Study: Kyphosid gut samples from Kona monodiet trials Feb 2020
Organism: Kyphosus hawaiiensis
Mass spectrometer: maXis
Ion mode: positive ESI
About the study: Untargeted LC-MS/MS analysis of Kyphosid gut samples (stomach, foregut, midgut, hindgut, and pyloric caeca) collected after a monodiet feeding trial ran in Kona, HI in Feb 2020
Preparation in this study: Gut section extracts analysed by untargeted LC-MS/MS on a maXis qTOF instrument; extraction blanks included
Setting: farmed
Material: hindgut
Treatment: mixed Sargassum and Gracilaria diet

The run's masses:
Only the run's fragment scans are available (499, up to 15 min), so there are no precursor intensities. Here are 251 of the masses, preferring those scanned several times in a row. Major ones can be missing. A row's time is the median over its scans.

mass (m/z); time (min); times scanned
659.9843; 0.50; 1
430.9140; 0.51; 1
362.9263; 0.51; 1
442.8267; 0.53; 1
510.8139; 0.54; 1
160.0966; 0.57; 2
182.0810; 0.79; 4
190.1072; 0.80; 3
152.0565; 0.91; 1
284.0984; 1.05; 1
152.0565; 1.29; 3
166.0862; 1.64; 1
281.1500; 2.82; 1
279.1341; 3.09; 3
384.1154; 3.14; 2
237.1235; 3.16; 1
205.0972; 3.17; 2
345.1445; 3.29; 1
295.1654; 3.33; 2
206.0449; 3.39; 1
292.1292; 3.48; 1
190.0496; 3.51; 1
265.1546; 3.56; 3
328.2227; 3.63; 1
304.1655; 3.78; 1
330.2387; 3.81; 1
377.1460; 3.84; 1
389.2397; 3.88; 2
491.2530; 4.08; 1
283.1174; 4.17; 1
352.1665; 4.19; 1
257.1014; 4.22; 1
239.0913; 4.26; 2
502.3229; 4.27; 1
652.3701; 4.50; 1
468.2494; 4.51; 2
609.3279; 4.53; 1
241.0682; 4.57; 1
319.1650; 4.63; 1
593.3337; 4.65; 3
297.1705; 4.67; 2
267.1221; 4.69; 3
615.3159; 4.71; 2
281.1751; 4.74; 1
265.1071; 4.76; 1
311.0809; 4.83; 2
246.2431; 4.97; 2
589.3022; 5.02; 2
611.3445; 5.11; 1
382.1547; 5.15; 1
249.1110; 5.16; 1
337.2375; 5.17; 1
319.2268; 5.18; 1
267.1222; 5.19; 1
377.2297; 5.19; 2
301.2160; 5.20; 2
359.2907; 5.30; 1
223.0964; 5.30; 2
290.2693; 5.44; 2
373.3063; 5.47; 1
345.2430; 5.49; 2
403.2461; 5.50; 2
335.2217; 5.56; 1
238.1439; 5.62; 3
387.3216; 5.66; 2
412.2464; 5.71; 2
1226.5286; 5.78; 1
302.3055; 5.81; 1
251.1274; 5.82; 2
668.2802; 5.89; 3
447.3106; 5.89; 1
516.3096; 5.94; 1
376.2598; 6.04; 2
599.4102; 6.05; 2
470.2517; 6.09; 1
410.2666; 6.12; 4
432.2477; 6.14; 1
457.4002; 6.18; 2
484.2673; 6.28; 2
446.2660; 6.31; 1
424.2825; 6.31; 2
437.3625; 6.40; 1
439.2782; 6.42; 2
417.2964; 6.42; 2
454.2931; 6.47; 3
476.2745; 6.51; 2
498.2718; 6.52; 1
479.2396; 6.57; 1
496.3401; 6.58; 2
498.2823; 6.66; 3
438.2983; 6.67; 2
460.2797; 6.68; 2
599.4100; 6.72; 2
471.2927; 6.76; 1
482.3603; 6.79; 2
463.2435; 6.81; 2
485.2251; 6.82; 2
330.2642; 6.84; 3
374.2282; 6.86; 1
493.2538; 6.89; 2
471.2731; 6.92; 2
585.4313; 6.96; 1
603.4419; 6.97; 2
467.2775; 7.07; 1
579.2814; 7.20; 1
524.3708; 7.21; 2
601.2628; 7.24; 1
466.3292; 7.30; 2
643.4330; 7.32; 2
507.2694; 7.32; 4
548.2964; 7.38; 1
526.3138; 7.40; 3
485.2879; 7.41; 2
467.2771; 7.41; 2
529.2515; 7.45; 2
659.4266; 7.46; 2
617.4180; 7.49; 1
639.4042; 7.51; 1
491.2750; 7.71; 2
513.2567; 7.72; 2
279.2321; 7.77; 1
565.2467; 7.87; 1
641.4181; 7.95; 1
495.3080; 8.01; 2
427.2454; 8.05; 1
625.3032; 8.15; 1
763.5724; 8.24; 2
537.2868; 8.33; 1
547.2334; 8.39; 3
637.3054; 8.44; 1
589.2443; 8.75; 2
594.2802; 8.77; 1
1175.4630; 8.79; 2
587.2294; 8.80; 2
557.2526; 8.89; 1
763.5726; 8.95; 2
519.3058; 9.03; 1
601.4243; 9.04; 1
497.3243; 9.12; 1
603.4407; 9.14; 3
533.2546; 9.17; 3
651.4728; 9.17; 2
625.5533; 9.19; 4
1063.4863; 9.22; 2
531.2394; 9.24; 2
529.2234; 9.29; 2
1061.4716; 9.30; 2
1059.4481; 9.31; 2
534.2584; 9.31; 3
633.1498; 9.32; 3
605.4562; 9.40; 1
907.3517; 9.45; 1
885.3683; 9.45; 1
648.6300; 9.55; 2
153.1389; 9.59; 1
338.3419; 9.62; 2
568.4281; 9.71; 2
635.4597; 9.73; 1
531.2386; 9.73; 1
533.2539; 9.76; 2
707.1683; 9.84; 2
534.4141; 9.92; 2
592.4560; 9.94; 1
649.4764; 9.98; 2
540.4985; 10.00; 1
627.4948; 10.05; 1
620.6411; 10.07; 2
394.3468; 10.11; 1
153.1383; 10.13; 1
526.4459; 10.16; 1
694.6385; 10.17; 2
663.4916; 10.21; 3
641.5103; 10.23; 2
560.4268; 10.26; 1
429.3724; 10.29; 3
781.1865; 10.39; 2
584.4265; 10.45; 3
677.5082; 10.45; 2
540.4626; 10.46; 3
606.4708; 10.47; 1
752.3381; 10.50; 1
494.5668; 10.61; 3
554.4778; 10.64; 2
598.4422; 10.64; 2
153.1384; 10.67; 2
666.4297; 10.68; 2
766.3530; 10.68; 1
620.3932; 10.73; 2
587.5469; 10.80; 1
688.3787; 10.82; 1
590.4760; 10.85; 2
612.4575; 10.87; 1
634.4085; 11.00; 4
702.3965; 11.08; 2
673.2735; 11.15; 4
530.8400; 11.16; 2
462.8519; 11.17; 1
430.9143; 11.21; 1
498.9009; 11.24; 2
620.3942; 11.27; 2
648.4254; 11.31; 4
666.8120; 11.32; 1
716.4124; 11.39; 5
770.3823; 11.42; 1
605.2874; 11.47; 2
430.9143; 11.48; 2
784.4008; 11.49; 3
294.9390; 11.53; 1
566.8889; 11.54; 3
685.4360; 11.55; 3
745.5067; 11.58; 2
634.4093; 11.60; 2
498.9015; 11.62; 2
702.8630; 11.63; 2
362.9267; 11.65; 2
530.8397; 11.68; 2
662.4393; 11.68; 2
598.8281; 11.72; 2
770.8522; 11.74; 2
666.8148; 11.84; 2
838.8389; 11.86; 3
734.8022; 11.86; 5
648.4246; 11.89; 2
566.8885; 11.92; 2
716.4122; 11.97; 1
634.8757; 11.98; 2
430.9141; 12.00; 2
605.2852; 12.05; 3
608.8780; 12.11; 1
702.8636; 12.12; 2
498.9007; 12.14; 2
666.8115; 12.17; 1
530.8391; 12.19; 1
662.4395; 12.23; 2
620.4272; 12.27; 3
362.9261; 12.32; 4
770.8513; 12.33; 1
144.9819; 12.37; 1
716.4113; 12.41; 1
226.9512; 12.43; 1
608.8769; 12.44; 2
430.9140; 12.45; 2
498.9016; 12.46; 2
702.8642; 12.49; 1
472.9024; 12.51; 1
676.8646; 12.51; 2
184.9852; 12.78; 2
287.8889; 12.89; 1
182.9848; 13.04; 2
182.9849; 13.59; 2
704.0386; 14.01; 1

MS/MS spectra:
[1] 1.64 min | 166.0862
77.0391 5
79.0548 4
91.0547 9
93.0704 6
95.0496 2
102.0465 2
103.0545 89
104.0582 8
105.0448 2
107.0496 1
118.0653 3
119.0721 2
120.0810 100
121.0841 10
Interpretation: Peaks explained: 120.0810 C8H10N+, 103.0545 C8H7+. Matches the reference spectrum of Phenylalanine. Formula C9H11NO2, ion [M+H]+, structure NC(Cc1ccccc1)C(=O)O. A positional isomer or stereoisomer could give the same spectrum.

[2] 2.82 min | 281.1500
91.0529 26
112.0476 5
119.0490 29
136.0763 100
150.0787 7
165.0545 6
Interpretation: Assigned ions: 136.0763 C8H10NO+, 119.0490 C8H7O+. [M+H]+ of C14H20N2O4: Tyrosyl-Valine, CC(C)C(NC(=O)C(N)Cc1ccc(O)cc1)C(=O)O, or an isomer much like it. Likely class: Carboxylic acids and derivatives.
Possible structures for C14H20N2O4 [M+H]+ (probability):
Tyrosyl-Valine, CC(C)C(NC(=O)C(N)Cc1ccc(O)cc1)C(=O)O (49%)
other (51%)

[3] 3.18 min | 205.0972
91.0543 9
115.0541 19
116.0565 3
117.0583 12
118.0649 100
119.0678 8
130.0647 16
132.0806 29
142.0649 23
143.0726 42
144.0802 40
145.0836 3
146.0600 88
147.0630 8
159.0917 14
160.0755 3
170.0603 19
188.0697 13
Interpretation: Peaks explained: 146.0600 C9H8NO+, 144.0802 C10H10N+, 118.0649 C8H8N+. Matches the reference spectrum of Tryptophan. Formula C11H12N2O2, ion [M+H]+, structure c12ccccc1[nH]cc2CC(N)C(=O)O. (Organoheterocyclic compounds > Indoles and derivatives)

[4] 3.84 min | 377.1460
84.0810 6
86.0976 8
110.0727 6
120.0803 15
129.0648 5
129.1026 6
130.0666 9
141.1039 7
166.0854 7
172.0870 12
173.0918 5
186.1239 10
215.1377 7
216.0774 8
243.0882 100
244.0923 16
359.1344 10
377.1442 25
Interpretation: Assigned product ions: 243.0882 C12H11N4O2+, 120.0803 C8H10N+. Likely Riboflavin, Cc1cc2nc3c(=O)[nH]c(=O)nc-3n(CC(O)C(O)C(O)CO)c2cc1C (C17H20N4O6, [M+H]+). Likely class: Pteridines and derivatives.
Possible structures for C17H20N4O6 [M+H]+ (probability):
Riboflavin, Cc1cc2nc3c(=O)[nH]c(=O)nc-3n(CC(O)C(O)C(O)CO)c2cc1C (90%)
other (10%)

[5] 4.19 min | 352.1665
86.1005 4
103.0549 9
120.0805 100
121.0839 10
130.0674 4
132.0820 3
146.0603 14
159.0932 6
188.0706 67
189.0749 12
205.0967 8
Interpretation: Neutral formula C20H21N3O3 ([M+H]+); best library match H-phe-trp-oh, SMILES NC(Cc1ccccc1)C(=O)NC(Cc1c[nH]c2ccccc12)C(=O)O. A positional isomer or stereoisomer could give the same spectrum. Belongs to Organic acids and derivatives / Carboxylic acids and derivatives.

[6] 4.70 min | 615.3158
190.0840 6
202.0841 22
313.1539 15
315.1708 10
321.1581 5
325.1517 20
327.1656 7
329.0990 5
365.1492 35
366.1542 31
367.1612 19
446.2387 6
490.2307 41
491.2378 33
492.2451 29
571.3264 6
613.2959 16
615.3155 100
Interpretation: Mass differences fit CO2 to 571.3264. Fragments: 492.2451 C26H35N3NaO5+, 490.2307 C26H33N3NaO5+, 365.1492 C21H21N2O4+, 327.1656 C14H23N4O5+, 313.1539 C18H21N2O3+, 202.0841 C10H13NNaO2+. Tentatively Urobilinogen, CCC1=C(C)C(Cc2[nH]c(Cc3[nH]c(CC4NC(=O)C(C)=C4CC)c(C)c3CCC(=O)O)c(CCC(=O)O)c2C)NC1=O (C33H44N4O6, [M+Na]+). Likely class: Tetrapyrroles and derivatives.
Possible structures for C33H44N4O6 [M+Na]+ (probability):
Urobilinogen, CCC1=C(C)C(Cc2[nH]c(Cc3[nH]c(CC4NC(=O)C(C)=C4CC)c(C)c3CCC(=O)O)c(CCC(=O)O)c2C)NC1=O (60%)
CCC1=C(C)C(Cc2[nH]c(Cc3[nH]c(CC4NC(=O)C(CC)=C4C)c(C)c3CCC(=O)O)c(CCC(=O)O)c2C)NC1=O (5%)
other (35%)

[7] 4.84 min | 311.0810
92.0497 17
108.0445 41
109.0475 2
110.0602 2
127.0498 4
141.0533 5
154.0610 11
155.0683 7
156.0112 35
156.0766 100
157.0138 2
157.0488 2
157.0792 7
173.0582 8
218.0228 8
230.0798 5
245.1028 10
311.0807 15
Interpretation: Peaks explained: 156.0766 C6H10N3O2+, 108.0445 C6H6NO+. Likely Sulfadimethoxine, COc1cc(NS(=O)(=O)c2ccc(N)cc2)nc(OC)n1 (C12H14N4O4S, [M+H]+). Likely class: Benzene and substituted derivatives.
Possible structures for C12H14N4O4S [M+H]+ (probability):
Sulfadimethoxine, COc1cc(NS(=O)(=O)c2ccc(N)cc2)nc(OC)n1 (79%)
sulphamoprine, COc1cc(OC)nc(NS(=O)(=O)c2ccc(N)cc2)n1 (9%)
Sulfadoxine, COc1ncnc(NS(=O)(=O)c2ccc(N)cc2)c1OC (5%)
other (7%)

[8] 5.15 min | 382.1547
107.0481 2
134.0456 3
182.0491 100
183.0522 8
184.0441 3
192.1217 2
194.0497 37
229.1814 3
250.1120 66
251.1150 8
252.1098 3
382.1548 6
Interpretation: Mass differences fit C5H8O4 to 250.1120. Fragments: 250.1120 C11H16N5S+, 194.0497 C7H8N5S+. Likely CSc1nc(NCC=C(C)C)c2ncn(C3OC(CO)C(O)C3O)c2n1 (C16H23N5O4S, [M+H]+). Likely class: Purine nucleosides.
Possible structures for C16H23N5O4S [M+H]+ (probability):
CSc1nc(NCC=C(C)C)c2ncn(C3OC(CO)C(O)C3O)c2n1 (75%)
other (25%)

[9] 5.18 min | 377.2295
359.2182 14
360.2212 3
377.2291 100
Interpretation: Mass differences fit H2O to 359.2182. Tentatively dinoprost, CCCCCC(O)C=CC1C(O)CC(O)C1CC=CCCCC(=O)O (C20H34O5, [M+Na]+). Likely class: Fatty Acyls.
Possible structures for C20H34O5 [M+Na]+ (probability):
dinoprost, CCCCCC(O)C=CC1C(O)CC(O)C1CC=CCCCC(=O)O (57%)
Prostaglandin H1, CCCCCC(O)C=CC1C2CC(OO2)C1CCCCCCC(=O)O (8%)
5-F2c-IsoP, CCCCCC=CCC1C(O)CC(O)C1C=CC(O)CCCC(=O)O (5%)
other (30%)

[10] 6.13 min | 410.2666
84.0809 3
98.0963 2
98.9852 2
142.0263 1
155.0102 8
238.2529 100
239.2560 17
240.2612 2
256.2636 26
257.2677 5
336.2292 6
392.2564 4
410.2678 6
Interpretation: Assigned ions: 336.2292 C16H35NO4P+, 256.2636 C16H34NO+, 238.2529 C16H32N+, 155.0102 C3H8O5P+. [M+H]+ of LPE O-14:1, C19H40NO6P.

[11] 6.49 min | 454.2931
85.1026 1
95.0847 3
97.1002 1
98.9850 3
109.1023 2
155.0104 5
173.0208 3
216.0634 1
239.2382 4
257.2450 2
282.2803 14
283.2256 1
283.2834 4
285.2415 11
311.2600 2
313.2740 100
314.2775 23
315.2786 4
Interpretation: Assigned product ions: 313.2740 C19H37O3+, 285.2415 C17H33O3+, 282.2803 C18H36NO+, 155.0104 C3H8O5P+. LPE 16:0, C21H44NO7P, [M+H]+; lysophosphatidylethanolamine by its class-specific fragments.

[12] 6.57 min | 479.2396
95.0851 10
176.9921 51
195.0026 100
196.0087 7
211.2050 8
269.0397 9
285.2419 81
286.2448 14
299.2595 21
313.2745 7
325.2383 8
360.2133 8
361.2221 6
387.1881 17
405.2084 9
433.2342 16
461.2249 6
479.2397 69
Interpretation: Mass differences fit CH2O2 to 433.2342. Fragments: 285.2419 C17H33O3+, 195.0026 C3H9NaO6P+, 176.9921 C3H7NaO5P+. Likely the lipid LPG 14:0 (C20H41O9P, [M+Na]+).

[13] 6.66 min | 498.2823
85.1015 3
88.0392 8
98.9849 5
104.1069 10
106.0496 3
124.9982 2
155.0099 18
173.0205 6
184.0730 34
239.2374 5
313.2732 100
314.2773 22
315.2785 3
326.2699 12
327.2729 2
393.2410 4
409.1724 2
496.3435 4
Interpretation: Assigned ions: 313.2732 C19H37O3+, 184.0730 C5H15NO4P+, 155.0099 C3H8O5P+. Likely the lipid LPS 16:0 (C22H44NO9P, [M+H]+).

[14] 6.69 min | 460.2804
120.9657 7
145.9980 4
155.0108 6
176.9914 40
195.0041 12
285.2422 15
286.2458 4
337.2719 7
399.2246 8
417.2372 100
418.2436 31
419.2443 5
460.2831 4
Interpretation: Peaks explained: 417.2372 C19H39NaO6P+, 285.2422 C17H33O3+, 176.9914 C3H7NaO5P+. A weak lead: LPE O-16:1, C21H44NO6P, [M+Na]+.

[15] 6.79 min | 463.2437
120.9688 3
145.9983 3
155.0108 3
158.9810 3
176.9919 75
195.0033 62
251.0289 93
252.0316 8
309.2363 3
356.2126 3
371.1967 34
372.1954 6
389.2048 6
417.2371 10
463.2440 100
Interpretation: Mass differences fit CH2O2 to 417.2371. Assigned ions: 417.2371 C19H39NaO6P+, 389.2048 C17H35NaO6P+, 251.0289 C6H13NaO7P+, 195.0033 C3H9NaO6P+, 176.9919 C3H7NaO5P+. A weak lead: LPG O-14:1, C20H41O8P, [M+Na]+.

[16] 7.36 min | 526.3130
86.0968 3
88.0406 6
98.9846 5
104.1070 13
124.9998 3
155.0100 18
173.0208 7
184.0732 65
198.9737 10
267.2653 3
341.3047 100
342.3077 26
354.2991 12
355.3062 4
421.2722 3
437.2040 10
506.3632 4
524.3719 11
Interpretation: A weak lead: LPS 18:0, C24H48NO9P, [M+H]+.

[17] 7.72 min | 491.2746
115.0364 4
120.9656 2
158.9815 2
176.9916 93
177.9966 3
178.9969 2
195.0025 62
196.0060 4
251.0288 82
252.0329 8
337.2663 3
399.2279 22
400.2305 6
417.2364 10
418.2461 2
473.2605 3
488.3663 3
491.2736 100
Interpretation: A weak lead: LPG O-16:1, C22H45O8P, [M+Na]+.

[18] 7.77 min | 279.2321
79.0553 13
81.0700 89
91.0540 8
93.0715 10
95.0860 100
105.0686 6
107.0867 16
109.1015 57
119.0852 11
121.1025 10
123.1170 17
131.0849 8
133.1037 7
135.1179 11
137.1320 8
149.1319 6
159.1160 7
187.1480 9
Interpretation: Peaks explained: 95.0860 C7H11+, 81.0700 C6H9+. Likely the lipid FA 18:3 (C18H30O2, [M+H]+).

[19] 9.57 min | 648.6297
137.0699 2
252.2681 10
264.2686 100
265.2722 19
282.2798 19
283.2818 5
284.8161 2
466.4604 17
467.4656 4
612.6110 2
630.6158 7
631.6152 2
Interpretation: Assigned product ions: 466.4604 C30H60NO2+, 282.2798 C18H36NO+, 264.2686 C18H34N+. [M+H]+ of Cer 18:1;O2/24:1, C42H81NO3 (rule-based lipid annotation).

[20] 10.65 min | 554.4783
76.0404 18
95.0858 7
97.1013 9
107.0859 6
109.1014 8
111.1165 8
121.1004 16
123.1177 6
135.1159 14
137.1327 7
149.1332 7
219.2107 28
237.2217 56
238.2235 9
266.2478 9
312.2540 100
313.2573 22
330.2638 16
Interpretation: Peaks explained: 312.2540 C18H34NO3+, 237.2217 C16H29O+. Tentatively CC(C)CCCCCCCCCCCC(=O)OC(CCCCCCCCCCC(C)C)CC(=O)NCC(=O)O or a related isomer (C33H63NO5, [M+H]+). Likely class: Carboxylic acids and derivatives.
Possible structures for C33H63NO5 [M+H]+ (probability):
CC(C)CCCCCCCCCCCC(=O)OC(CCCCCCCCCCC(C)C)CC(=O)NCC(=O)O (11%)
Topostin B-553, CCCCCCCCCCCCCC(CC(=O)NCC(=O)O)OC(=O)CCCCCCCCCCCC(C)C (8%)
other (81%)

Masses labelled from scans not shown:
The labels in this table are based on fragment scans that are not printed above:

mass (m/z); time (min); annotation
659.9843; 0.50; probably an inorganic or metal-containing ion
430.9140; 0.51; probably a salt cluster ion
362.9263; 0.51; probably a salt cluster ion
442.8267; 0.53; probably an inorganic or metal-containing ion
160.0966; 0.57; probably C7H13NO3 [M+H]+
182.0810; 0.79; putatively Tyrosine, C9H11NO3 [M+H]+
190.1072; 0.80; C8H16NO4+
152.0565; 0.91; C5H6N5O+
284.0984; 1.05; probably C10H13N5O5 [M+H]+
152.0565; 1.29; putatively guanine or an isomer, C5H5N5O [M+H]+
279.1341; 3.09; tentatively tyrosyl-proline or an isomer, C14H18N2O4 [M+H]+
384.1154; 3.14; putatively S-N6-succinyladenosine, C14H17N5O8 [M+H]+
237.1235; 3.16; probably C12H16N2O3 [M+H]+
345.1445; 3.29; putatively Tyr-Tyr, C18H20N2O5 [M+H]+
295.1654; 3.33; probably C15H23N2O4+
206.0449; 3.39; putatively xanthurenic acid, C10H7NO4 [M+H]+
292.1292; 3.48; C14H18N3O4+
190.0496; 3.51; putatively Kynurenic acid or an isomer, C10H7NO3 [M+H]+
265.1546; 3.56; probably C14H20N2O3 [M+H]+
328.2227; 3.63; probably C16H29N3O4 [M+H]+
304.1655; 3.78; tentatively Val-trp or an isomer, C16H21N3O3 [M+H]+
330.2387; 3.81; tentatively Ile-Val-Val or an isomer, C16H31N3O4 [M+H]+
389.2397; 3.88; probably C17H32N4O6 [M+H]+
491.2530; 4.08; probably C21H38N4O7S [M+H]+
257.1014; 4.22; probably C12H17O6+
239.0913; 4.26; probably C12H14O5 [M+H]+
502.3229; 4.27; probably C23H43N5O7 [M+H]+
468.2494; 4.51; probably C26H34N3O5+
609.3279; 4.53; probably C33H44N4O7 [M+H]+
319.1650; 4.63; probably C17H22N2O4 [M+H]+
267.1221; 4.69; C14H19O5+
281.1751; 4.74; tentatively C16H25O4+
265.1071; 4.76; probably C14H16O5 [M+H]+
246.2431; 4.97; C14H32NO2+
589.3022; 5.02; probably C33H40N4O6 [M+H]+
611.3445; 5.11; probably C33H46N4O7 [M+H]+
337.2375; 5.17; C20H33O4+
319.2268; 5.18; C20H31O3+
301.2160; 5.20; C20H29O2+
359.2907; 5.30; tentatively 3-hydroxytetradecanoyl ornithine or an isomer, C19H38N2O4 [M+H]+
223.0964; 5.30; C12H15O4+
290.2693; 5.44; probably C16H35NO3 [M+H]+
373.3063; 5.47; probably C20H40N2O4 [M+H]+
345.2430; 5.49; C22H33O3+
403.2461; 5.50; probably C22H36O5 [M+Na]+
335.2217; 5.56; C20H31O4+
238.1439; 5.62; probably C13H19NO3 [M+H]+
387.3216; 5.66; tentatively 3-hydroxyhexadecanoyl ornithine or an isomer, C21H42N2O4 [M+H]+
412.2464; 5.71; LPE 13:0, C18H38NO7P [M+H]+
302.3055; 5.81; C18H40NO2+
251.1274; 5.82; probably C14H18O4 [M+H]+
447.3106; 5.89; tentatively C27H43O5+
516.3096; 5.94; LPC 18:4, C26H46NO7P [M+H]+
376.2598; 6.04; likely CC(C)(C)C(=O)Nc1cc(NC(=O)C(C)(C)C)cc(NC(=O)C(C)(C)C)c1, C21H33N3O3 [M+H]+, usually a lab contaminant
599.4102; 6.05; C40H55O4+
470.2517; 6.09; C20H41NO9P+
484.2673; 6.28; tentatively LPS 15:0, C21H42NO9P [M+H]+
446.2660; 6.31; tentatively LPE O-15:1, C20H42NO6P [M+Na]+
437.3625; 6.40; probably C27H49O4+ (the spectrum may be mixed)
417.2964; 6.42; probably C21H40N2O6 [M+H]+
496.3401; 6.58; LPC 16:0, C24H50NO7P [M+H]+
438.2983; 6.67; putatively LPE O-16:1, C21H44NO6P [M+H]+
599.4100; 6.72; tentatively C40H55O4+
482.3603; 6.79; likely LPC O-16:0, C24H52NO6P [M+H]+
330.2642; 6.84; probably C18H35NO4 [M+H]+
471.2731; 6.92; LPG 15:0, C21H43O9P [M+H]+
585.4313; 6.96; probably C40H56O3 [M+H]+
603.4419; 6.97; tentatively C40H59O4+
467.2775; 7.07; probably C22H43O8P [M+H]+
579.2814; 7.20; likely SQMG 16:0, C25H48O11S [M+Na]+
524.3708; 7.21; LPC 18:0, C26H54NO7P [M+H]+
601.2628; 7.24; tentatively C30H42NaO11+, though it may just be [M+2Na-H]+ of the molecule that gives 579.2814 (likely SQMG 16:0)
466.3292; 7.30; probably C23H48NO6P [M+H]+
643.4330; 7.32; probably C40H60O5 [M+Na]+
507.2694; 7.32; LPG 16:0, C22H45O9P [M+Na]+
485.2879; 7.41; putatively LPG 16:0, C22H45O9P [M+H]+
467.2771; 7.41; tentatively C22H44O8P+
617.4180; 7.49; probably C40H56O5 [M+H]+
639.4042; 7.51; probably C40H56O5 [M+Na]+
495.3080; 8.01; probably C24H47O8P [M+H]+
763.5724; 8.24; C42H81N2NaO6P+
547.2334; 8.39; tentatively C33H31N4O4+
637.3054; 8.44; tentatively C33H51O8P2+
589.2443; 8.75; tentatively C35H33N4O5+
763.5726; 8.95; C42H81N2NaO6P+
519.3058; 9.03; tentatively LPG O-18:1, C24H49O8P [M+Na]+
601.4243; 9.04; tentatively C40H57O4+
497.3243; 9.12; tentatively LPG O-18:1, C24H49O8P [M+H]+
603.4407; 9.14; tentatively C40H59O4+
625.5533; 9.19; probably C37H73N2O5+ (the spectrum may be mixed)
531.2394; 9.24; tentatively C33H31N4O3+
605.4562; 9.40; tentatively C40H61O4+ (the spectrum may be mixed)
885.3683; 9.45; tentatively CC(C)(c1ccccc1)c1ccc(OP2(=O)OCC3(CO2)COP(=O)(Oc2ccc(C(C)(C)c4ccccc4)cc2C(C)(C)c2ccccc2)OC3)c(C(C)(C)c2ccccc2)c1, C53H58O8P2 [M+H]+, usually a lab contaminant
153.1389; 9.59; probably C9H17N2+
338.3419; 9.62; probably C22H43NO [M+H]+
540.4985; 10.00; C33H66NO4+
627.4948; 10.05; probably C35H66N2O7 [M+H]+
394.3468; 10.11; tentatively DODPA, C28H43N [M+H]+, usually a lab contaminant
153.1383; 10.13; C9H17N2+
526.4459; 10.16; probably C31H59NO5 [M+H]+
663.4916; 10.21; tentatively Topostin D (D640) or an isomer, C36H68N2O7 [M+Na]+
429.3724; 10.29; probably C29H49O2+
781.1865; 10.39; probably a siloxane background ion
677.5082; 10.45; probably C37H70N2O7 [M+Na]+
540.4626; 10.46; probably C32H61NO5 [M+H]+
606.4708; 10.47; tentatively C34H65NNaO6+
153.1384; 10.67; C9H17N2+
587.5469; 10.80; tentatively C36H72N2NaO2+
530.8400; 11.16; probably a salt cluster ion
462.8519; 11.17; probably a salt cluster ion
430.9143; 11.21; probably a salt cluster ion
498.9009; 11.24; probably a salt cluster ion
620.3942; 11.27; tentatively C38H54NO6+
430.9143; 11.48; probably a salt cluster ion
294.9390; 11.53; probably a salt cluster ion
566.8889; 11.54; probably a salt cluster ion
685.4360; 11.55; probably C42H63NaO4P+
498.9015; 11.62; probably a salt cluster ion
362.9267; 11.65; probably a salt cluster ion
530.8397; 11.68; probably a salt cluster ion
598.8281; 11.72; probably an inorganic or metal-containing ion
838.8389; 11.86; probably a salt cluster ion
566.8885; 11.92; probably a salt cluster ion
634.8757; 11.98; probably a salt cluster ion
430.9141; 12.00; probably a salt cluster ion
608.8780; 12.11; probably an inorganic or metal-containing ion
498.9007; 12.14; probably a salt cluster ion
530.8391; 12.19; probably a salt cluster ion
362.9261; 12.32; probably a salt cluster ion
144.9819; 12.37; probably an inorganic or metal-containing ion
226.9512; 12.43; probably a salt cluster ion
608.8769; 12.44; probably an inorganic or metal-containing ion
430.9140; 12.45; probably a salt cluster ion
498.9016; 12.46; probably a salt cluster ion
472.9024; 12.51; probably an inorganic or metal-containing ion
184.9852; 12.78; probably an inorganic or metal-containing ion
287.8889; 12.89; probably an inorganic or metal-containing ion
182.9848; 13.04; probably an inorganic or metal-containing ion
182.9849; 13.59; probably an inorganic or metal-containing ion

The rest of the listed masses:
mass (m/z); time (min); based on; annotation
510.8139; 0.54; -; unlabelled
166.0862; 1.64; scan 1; putatively Phenylalanine, C9H11NO2 [M+H]+
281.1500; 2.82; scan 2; Tyrosyl-Valine or an isomer, C14H20N2O4 [M+H]+
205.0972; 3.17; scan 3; putatively Tryptophan, C11H12N2O2 [M+H]+
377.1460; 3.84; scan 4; likely Riboflavin, C17H20N4O6 [M+H]+
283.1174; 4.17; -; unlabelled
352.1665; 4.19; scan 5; putatively H-phe-trp-oh, C20H21N3O3 [M+H]+
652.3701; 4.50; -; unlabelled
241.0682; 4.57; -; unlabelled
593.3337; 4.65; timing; probably [M+H]+ of the molecule that gives 615.3159 (tentatively Urobilinogen)
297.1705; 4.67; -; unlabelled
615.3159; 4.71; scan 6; tentatively Urobilinogen, C33H44N4O6 [M+Na]+
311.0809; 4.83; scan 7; likely Sulfadimethoxine, C12H14N4O4S [M+H]+, often an added standard
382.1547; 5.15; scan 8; likely CSc1nc(NCC=C(C)C)c2ncn(C3OC(CO)C(O)C3O)c2n1, C16H23N5O4S [M+H]+
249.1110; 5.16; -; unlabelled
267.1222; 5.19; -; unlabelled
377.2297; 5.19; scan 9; tentatively dinoprost, C20H34O5 [M+Na]+
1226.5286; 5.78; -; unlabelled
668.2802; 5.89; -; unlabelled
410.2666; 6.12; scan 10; LPE O-14:1, C19H40NO6P [M+H]+
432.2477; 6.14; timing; probably [M+Na]+ of the molecule that gives 410.2666 (LPE O-14:1)
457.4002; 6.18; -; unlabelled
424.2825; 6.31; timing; probably [M+H]+ of the molecule that gives 446.2660 (tentatively LPE O-15:1)
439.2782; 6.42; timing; probably [M+Na]+ of the molecule that gives 417.2964 (C21H40N2O6)
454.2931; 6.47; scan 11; LPE 16:0, C21H44NO7P [M+H]+
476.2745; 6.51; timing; probably [M+Na]+ of the molecule that gives 454.2931 (LPE 16:0)
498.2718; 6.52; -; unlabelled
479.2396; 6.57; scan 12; likely LPG 14:0, C20H41O9P [M+Na]+
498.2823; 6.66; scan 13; likely LPS 16:0, C22H44NO9P [M+H]+
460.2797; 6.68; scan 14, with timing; probably [M+Na]+ of the molecule that gives 438.2983 (putatively LPE O-16:1)
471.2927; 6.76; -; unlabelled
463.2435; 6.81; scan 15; tentatively LPG O-14:1, C20H41O8P [M+Na]+
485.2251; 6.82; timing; probably [M+2Na-H]+ of the molecule that gives 463.2435 (tentatively LPG O-14:1)
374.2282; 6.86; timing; probably [M+2Na-H]+ of the molecule that gives 330.2642 (C18H35NO4)
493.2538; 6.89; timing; probably [M+Na]+ of the molecule that gives 471.2731 (LPG 15:0)
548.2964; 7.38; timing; probably [M+Na]+ of the molecule that gives 526.3138 (tentatively LPS 18:0)
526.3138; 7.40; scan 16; tentatively LPS 18:0, C24H48NO9P [M+H]+
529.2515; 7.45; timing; probably [M+2Na-H]+ of the molecule that gives 485.2879 (putatively LPG 16:0)
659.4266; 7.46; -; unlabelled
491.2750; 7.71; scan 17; tentatively LPG O-16:1, C22H45O8P [M+Na]+
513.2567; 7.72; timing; probably [M+2Na-H]+ of the molecule that gives 491.2750 (tentatively LPG O-16:1)
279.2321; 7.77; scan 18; likely FA 18:3, C18H30O2 [M+H]+
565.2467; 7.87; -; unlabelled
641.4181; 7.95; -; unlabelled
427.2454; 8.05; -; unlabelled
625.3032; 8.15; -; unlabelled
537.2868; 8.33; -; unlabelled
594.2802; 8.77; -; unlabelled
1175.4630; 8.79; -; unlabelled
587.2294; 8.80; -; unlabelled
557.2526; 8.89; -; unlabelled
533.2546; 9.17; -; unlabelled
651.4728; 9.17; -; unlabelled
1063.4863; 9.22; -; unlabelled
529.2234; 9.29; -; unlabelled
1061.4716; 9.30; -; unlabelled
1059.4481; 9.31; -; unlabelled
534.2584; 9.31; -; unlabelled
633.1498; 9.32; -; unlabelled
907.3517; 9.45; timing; probably [M+Na]+ of the molecule that gives 885.3683 (C53H58O8P2), usually a lab contaminant
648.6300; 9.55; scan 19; Cer 18:1;O2/24:1, C42H81NO3 [M+H]+
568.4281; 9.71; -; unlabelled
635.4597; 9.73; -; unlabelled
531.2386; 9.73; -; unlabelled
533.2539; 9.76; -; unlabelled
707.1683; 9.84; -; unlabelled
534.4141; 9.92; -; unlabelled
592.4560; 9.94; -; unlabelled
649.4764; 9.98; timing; probably [M+Na]+ of the molecule that gives 627.4948 (C35H66N2O7)
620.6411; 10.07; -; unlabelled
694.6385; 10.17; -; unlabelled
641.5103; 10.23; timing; probably [M+H]+ of the molecule that gives 663.4916 (tentatively Topostin D (D640) or an isomer)
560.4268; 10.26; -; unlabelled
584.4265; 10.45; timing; probably [M+2Na-H]+ of the molecule that gives 540.4626 (C32H61NO5)
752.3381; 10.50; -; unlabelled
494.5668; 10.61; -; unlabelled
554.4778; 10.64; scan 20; tentatively CC(C)CCCCCCCCCCCC(=O)OC(CCCCCCCCCCC(C)C)CC(=O)NCC(=O)O or an isomer, C33H63NO5 [M+H]+
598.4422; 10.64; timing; probably [M+2Na-H]+ of the molecule that gives 554.4778 (C33H63NO5)
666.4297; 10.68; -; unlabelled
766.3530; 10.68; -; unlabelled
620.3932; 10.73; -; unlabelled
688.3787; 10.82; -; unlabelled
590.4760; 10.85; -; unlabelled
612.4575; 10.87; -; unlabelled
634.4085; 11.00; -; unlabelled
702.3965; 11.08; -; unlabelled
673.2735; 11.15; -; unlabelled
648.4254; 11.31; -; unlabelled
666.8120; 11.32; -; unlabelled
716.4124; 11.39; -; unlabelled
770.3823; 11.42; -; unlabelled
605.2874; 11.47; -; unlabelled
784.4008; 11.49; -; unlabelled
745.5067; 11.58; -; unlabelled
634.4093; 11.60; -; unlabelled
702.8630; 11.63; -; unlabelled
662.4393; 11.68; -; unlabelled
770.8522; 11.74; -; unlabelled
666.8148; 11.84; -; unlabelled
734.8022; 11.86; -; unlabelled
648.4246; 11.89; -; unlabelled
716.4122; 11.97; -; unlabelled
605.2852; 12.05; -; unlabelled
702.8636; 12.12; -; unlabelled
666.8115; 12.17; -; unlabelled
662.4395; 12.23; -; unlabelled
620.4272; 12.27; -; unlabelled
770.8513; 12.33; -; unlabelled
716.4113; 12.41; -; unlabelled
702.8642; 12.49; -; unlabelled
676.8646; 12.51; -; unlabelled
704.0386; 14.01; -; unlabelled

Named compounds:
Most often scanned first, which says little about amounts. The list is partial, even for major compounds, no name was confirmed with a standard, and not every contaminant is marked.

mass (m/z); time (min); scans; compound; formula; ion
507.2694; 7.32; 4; LPG 16:0; C22H45O9P; [M+Na]+
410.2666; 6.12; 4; LPE O-14:1; C19H40NO6P; [M+H]+
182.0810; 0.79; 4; putatively Tyrosine; C9H11NO3; [M+H]+
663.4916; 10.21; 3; tentatively Topostin D (D640) or an isomer; C36H68N2O7; [M+Na]+
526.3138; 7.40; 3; tentatively LPS 18:0; C24H48NO9P; [M+H]+
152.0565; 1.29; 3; putatively guanine or an isomer; C5H5N5O; [M+H]+
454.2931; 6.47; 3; LPE 16:0; C21H44NO7P; [M+H]+
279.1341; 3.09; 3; tentatively tyrosyl-proline or an isomer; C14H18N2O4; [M+H]+
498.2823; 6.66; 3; likely LPS 16:0; C22H44NO9P; [M+H]+
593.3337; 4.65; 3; tentatively Urobilinogen; C33H44N4O6; probably [M+H]+
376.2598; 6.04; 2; likely CC(C)(C)C(=O)Nc1cc(NC(=O)C(C)(C)C)cc(NC(=O)C(C)(C)C)c1, usually a lab contaminant; C21H33N3O3; [M+H]+
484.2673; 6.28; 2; tentatively LPS 15:0; C21H42NO9P; [M+H]+
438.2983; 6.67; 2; putatively LPE O-16:1; C21H44NO6P; [M+H]+
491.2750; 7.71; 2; tentatively LPG O-16:1; C22H45O8P; [M+Na]+
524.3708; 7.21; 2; LPC 18:0; C26H54NO7P; [M+H]+
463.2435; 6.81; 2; tentatively LPG O-14:1; C20H41O8P; [M+Na]+
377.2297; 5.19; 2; tentatively dinoprost; C20H34O5; [M+Na]+
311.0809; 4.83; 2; likely Sulfadimethoxine, often an added standard; C12H14N4O4S; [M+H]+
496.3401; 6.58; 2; LPC 16:0; C24H50NO7P; [M+H]+
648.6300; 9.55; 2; Cer 18:1;O2/24:1; C42H81NO3; [M+H]+
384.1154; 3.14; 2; putatively S-N6-succinyladenosine; C14H17N5O8; [M+H]+
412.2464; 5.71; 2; LPE 13:0; C18H38NO7P; [M+H]+
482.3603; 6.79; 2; likely LPC O-16:0; C24H52NO6P; [M+H]+
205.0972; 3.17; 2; putatively Tryptophan; C11H12N2O2; [M+H]+
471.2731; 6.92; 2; LPG 15:0; C21H43O9P; [M+H]+
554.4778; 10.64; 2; tentatively CC(C)CCCCCCCCCCCC(=O)OC(CCCCCCCCCCC(C)C)CC(=O)NCC(=O)O or an isomer; C33H63NO5; [M+H]+
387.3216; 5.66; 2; tentatively 3-hydroxyhexadecanoyl ornithine or an isomer; C21H42N2O4; [M+H]+
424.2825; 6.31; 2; tentatively LPE O-15:1; C20H42NO6P; probably [M+H]+
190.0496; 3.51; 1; putatively Kynurenic acid or an isomer; C10H7NO3; [M+H]+
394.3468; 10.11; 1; tentatively DODPA, usually a lab contaminant; C28H43N; [M+H]+
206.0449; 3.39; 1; putatively xanthurenic acid; C10H7NO4; [M+H]+
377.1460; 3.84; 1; likely Riboflavin; C17H20N4O6; [M+H]+
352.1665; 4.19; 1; putatively H-phe-trp-oh; C20H21N3O3; [M+H]+
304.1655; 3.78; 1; tentatively Val-trp or an isomer; C16H21N3O3; [M+H]+
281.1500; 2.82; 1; Tyrosyl-Valine or an isomer; C14H20N2O4; [M+H]+
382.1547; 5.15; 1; likely CSc1nc(NCC=C(C)C)c2ncn(C3OC(CO)C(O)C3O)c2n1; C16H23N5O4S; [M+H]+
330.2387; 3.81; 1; tentatively Ile-Val-Val or an isomer; C16H31N3O4; [M+H]+
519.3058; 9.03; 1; tentatively LPG O-18:1; C24H49O8P; [M+Na]+
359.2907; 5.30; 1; tentatively 3-hydroxytetradecanoyl ornithine or an isomer; C19H38N2O4; [M+H]+
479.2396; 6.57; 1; likely LPG 14:0; C20H41O9P; [M+Na]+
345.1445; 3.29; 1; putatively Tyr-Tyr; C18H20N2O5; [M+H]+
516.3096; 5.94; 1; LPC 18:4; C26H46NO7P; [M+H]+
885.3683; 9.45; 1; tentatively CC(C)(c1ccccc1)c1ccc(OP2(=O)OCC3(CO2)COP(=O)(Oc2ccc(C(C)(C)c4ccccc4)cc2C(C)(C)c2ccccc2)OC3)c(C(C)(C)c2ccccc2)c1, usually a lab contaminant; C53H58O8P2; [M+H]+
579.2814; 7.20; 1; likely SQMG 16:0; C25H48O11S; [M+Na]+
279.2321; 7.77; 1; likely FA 18:3; C18H30O2; [M+H]+
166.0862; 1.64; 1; putatively Phenylalanine; C9H11NO2; [M+H]+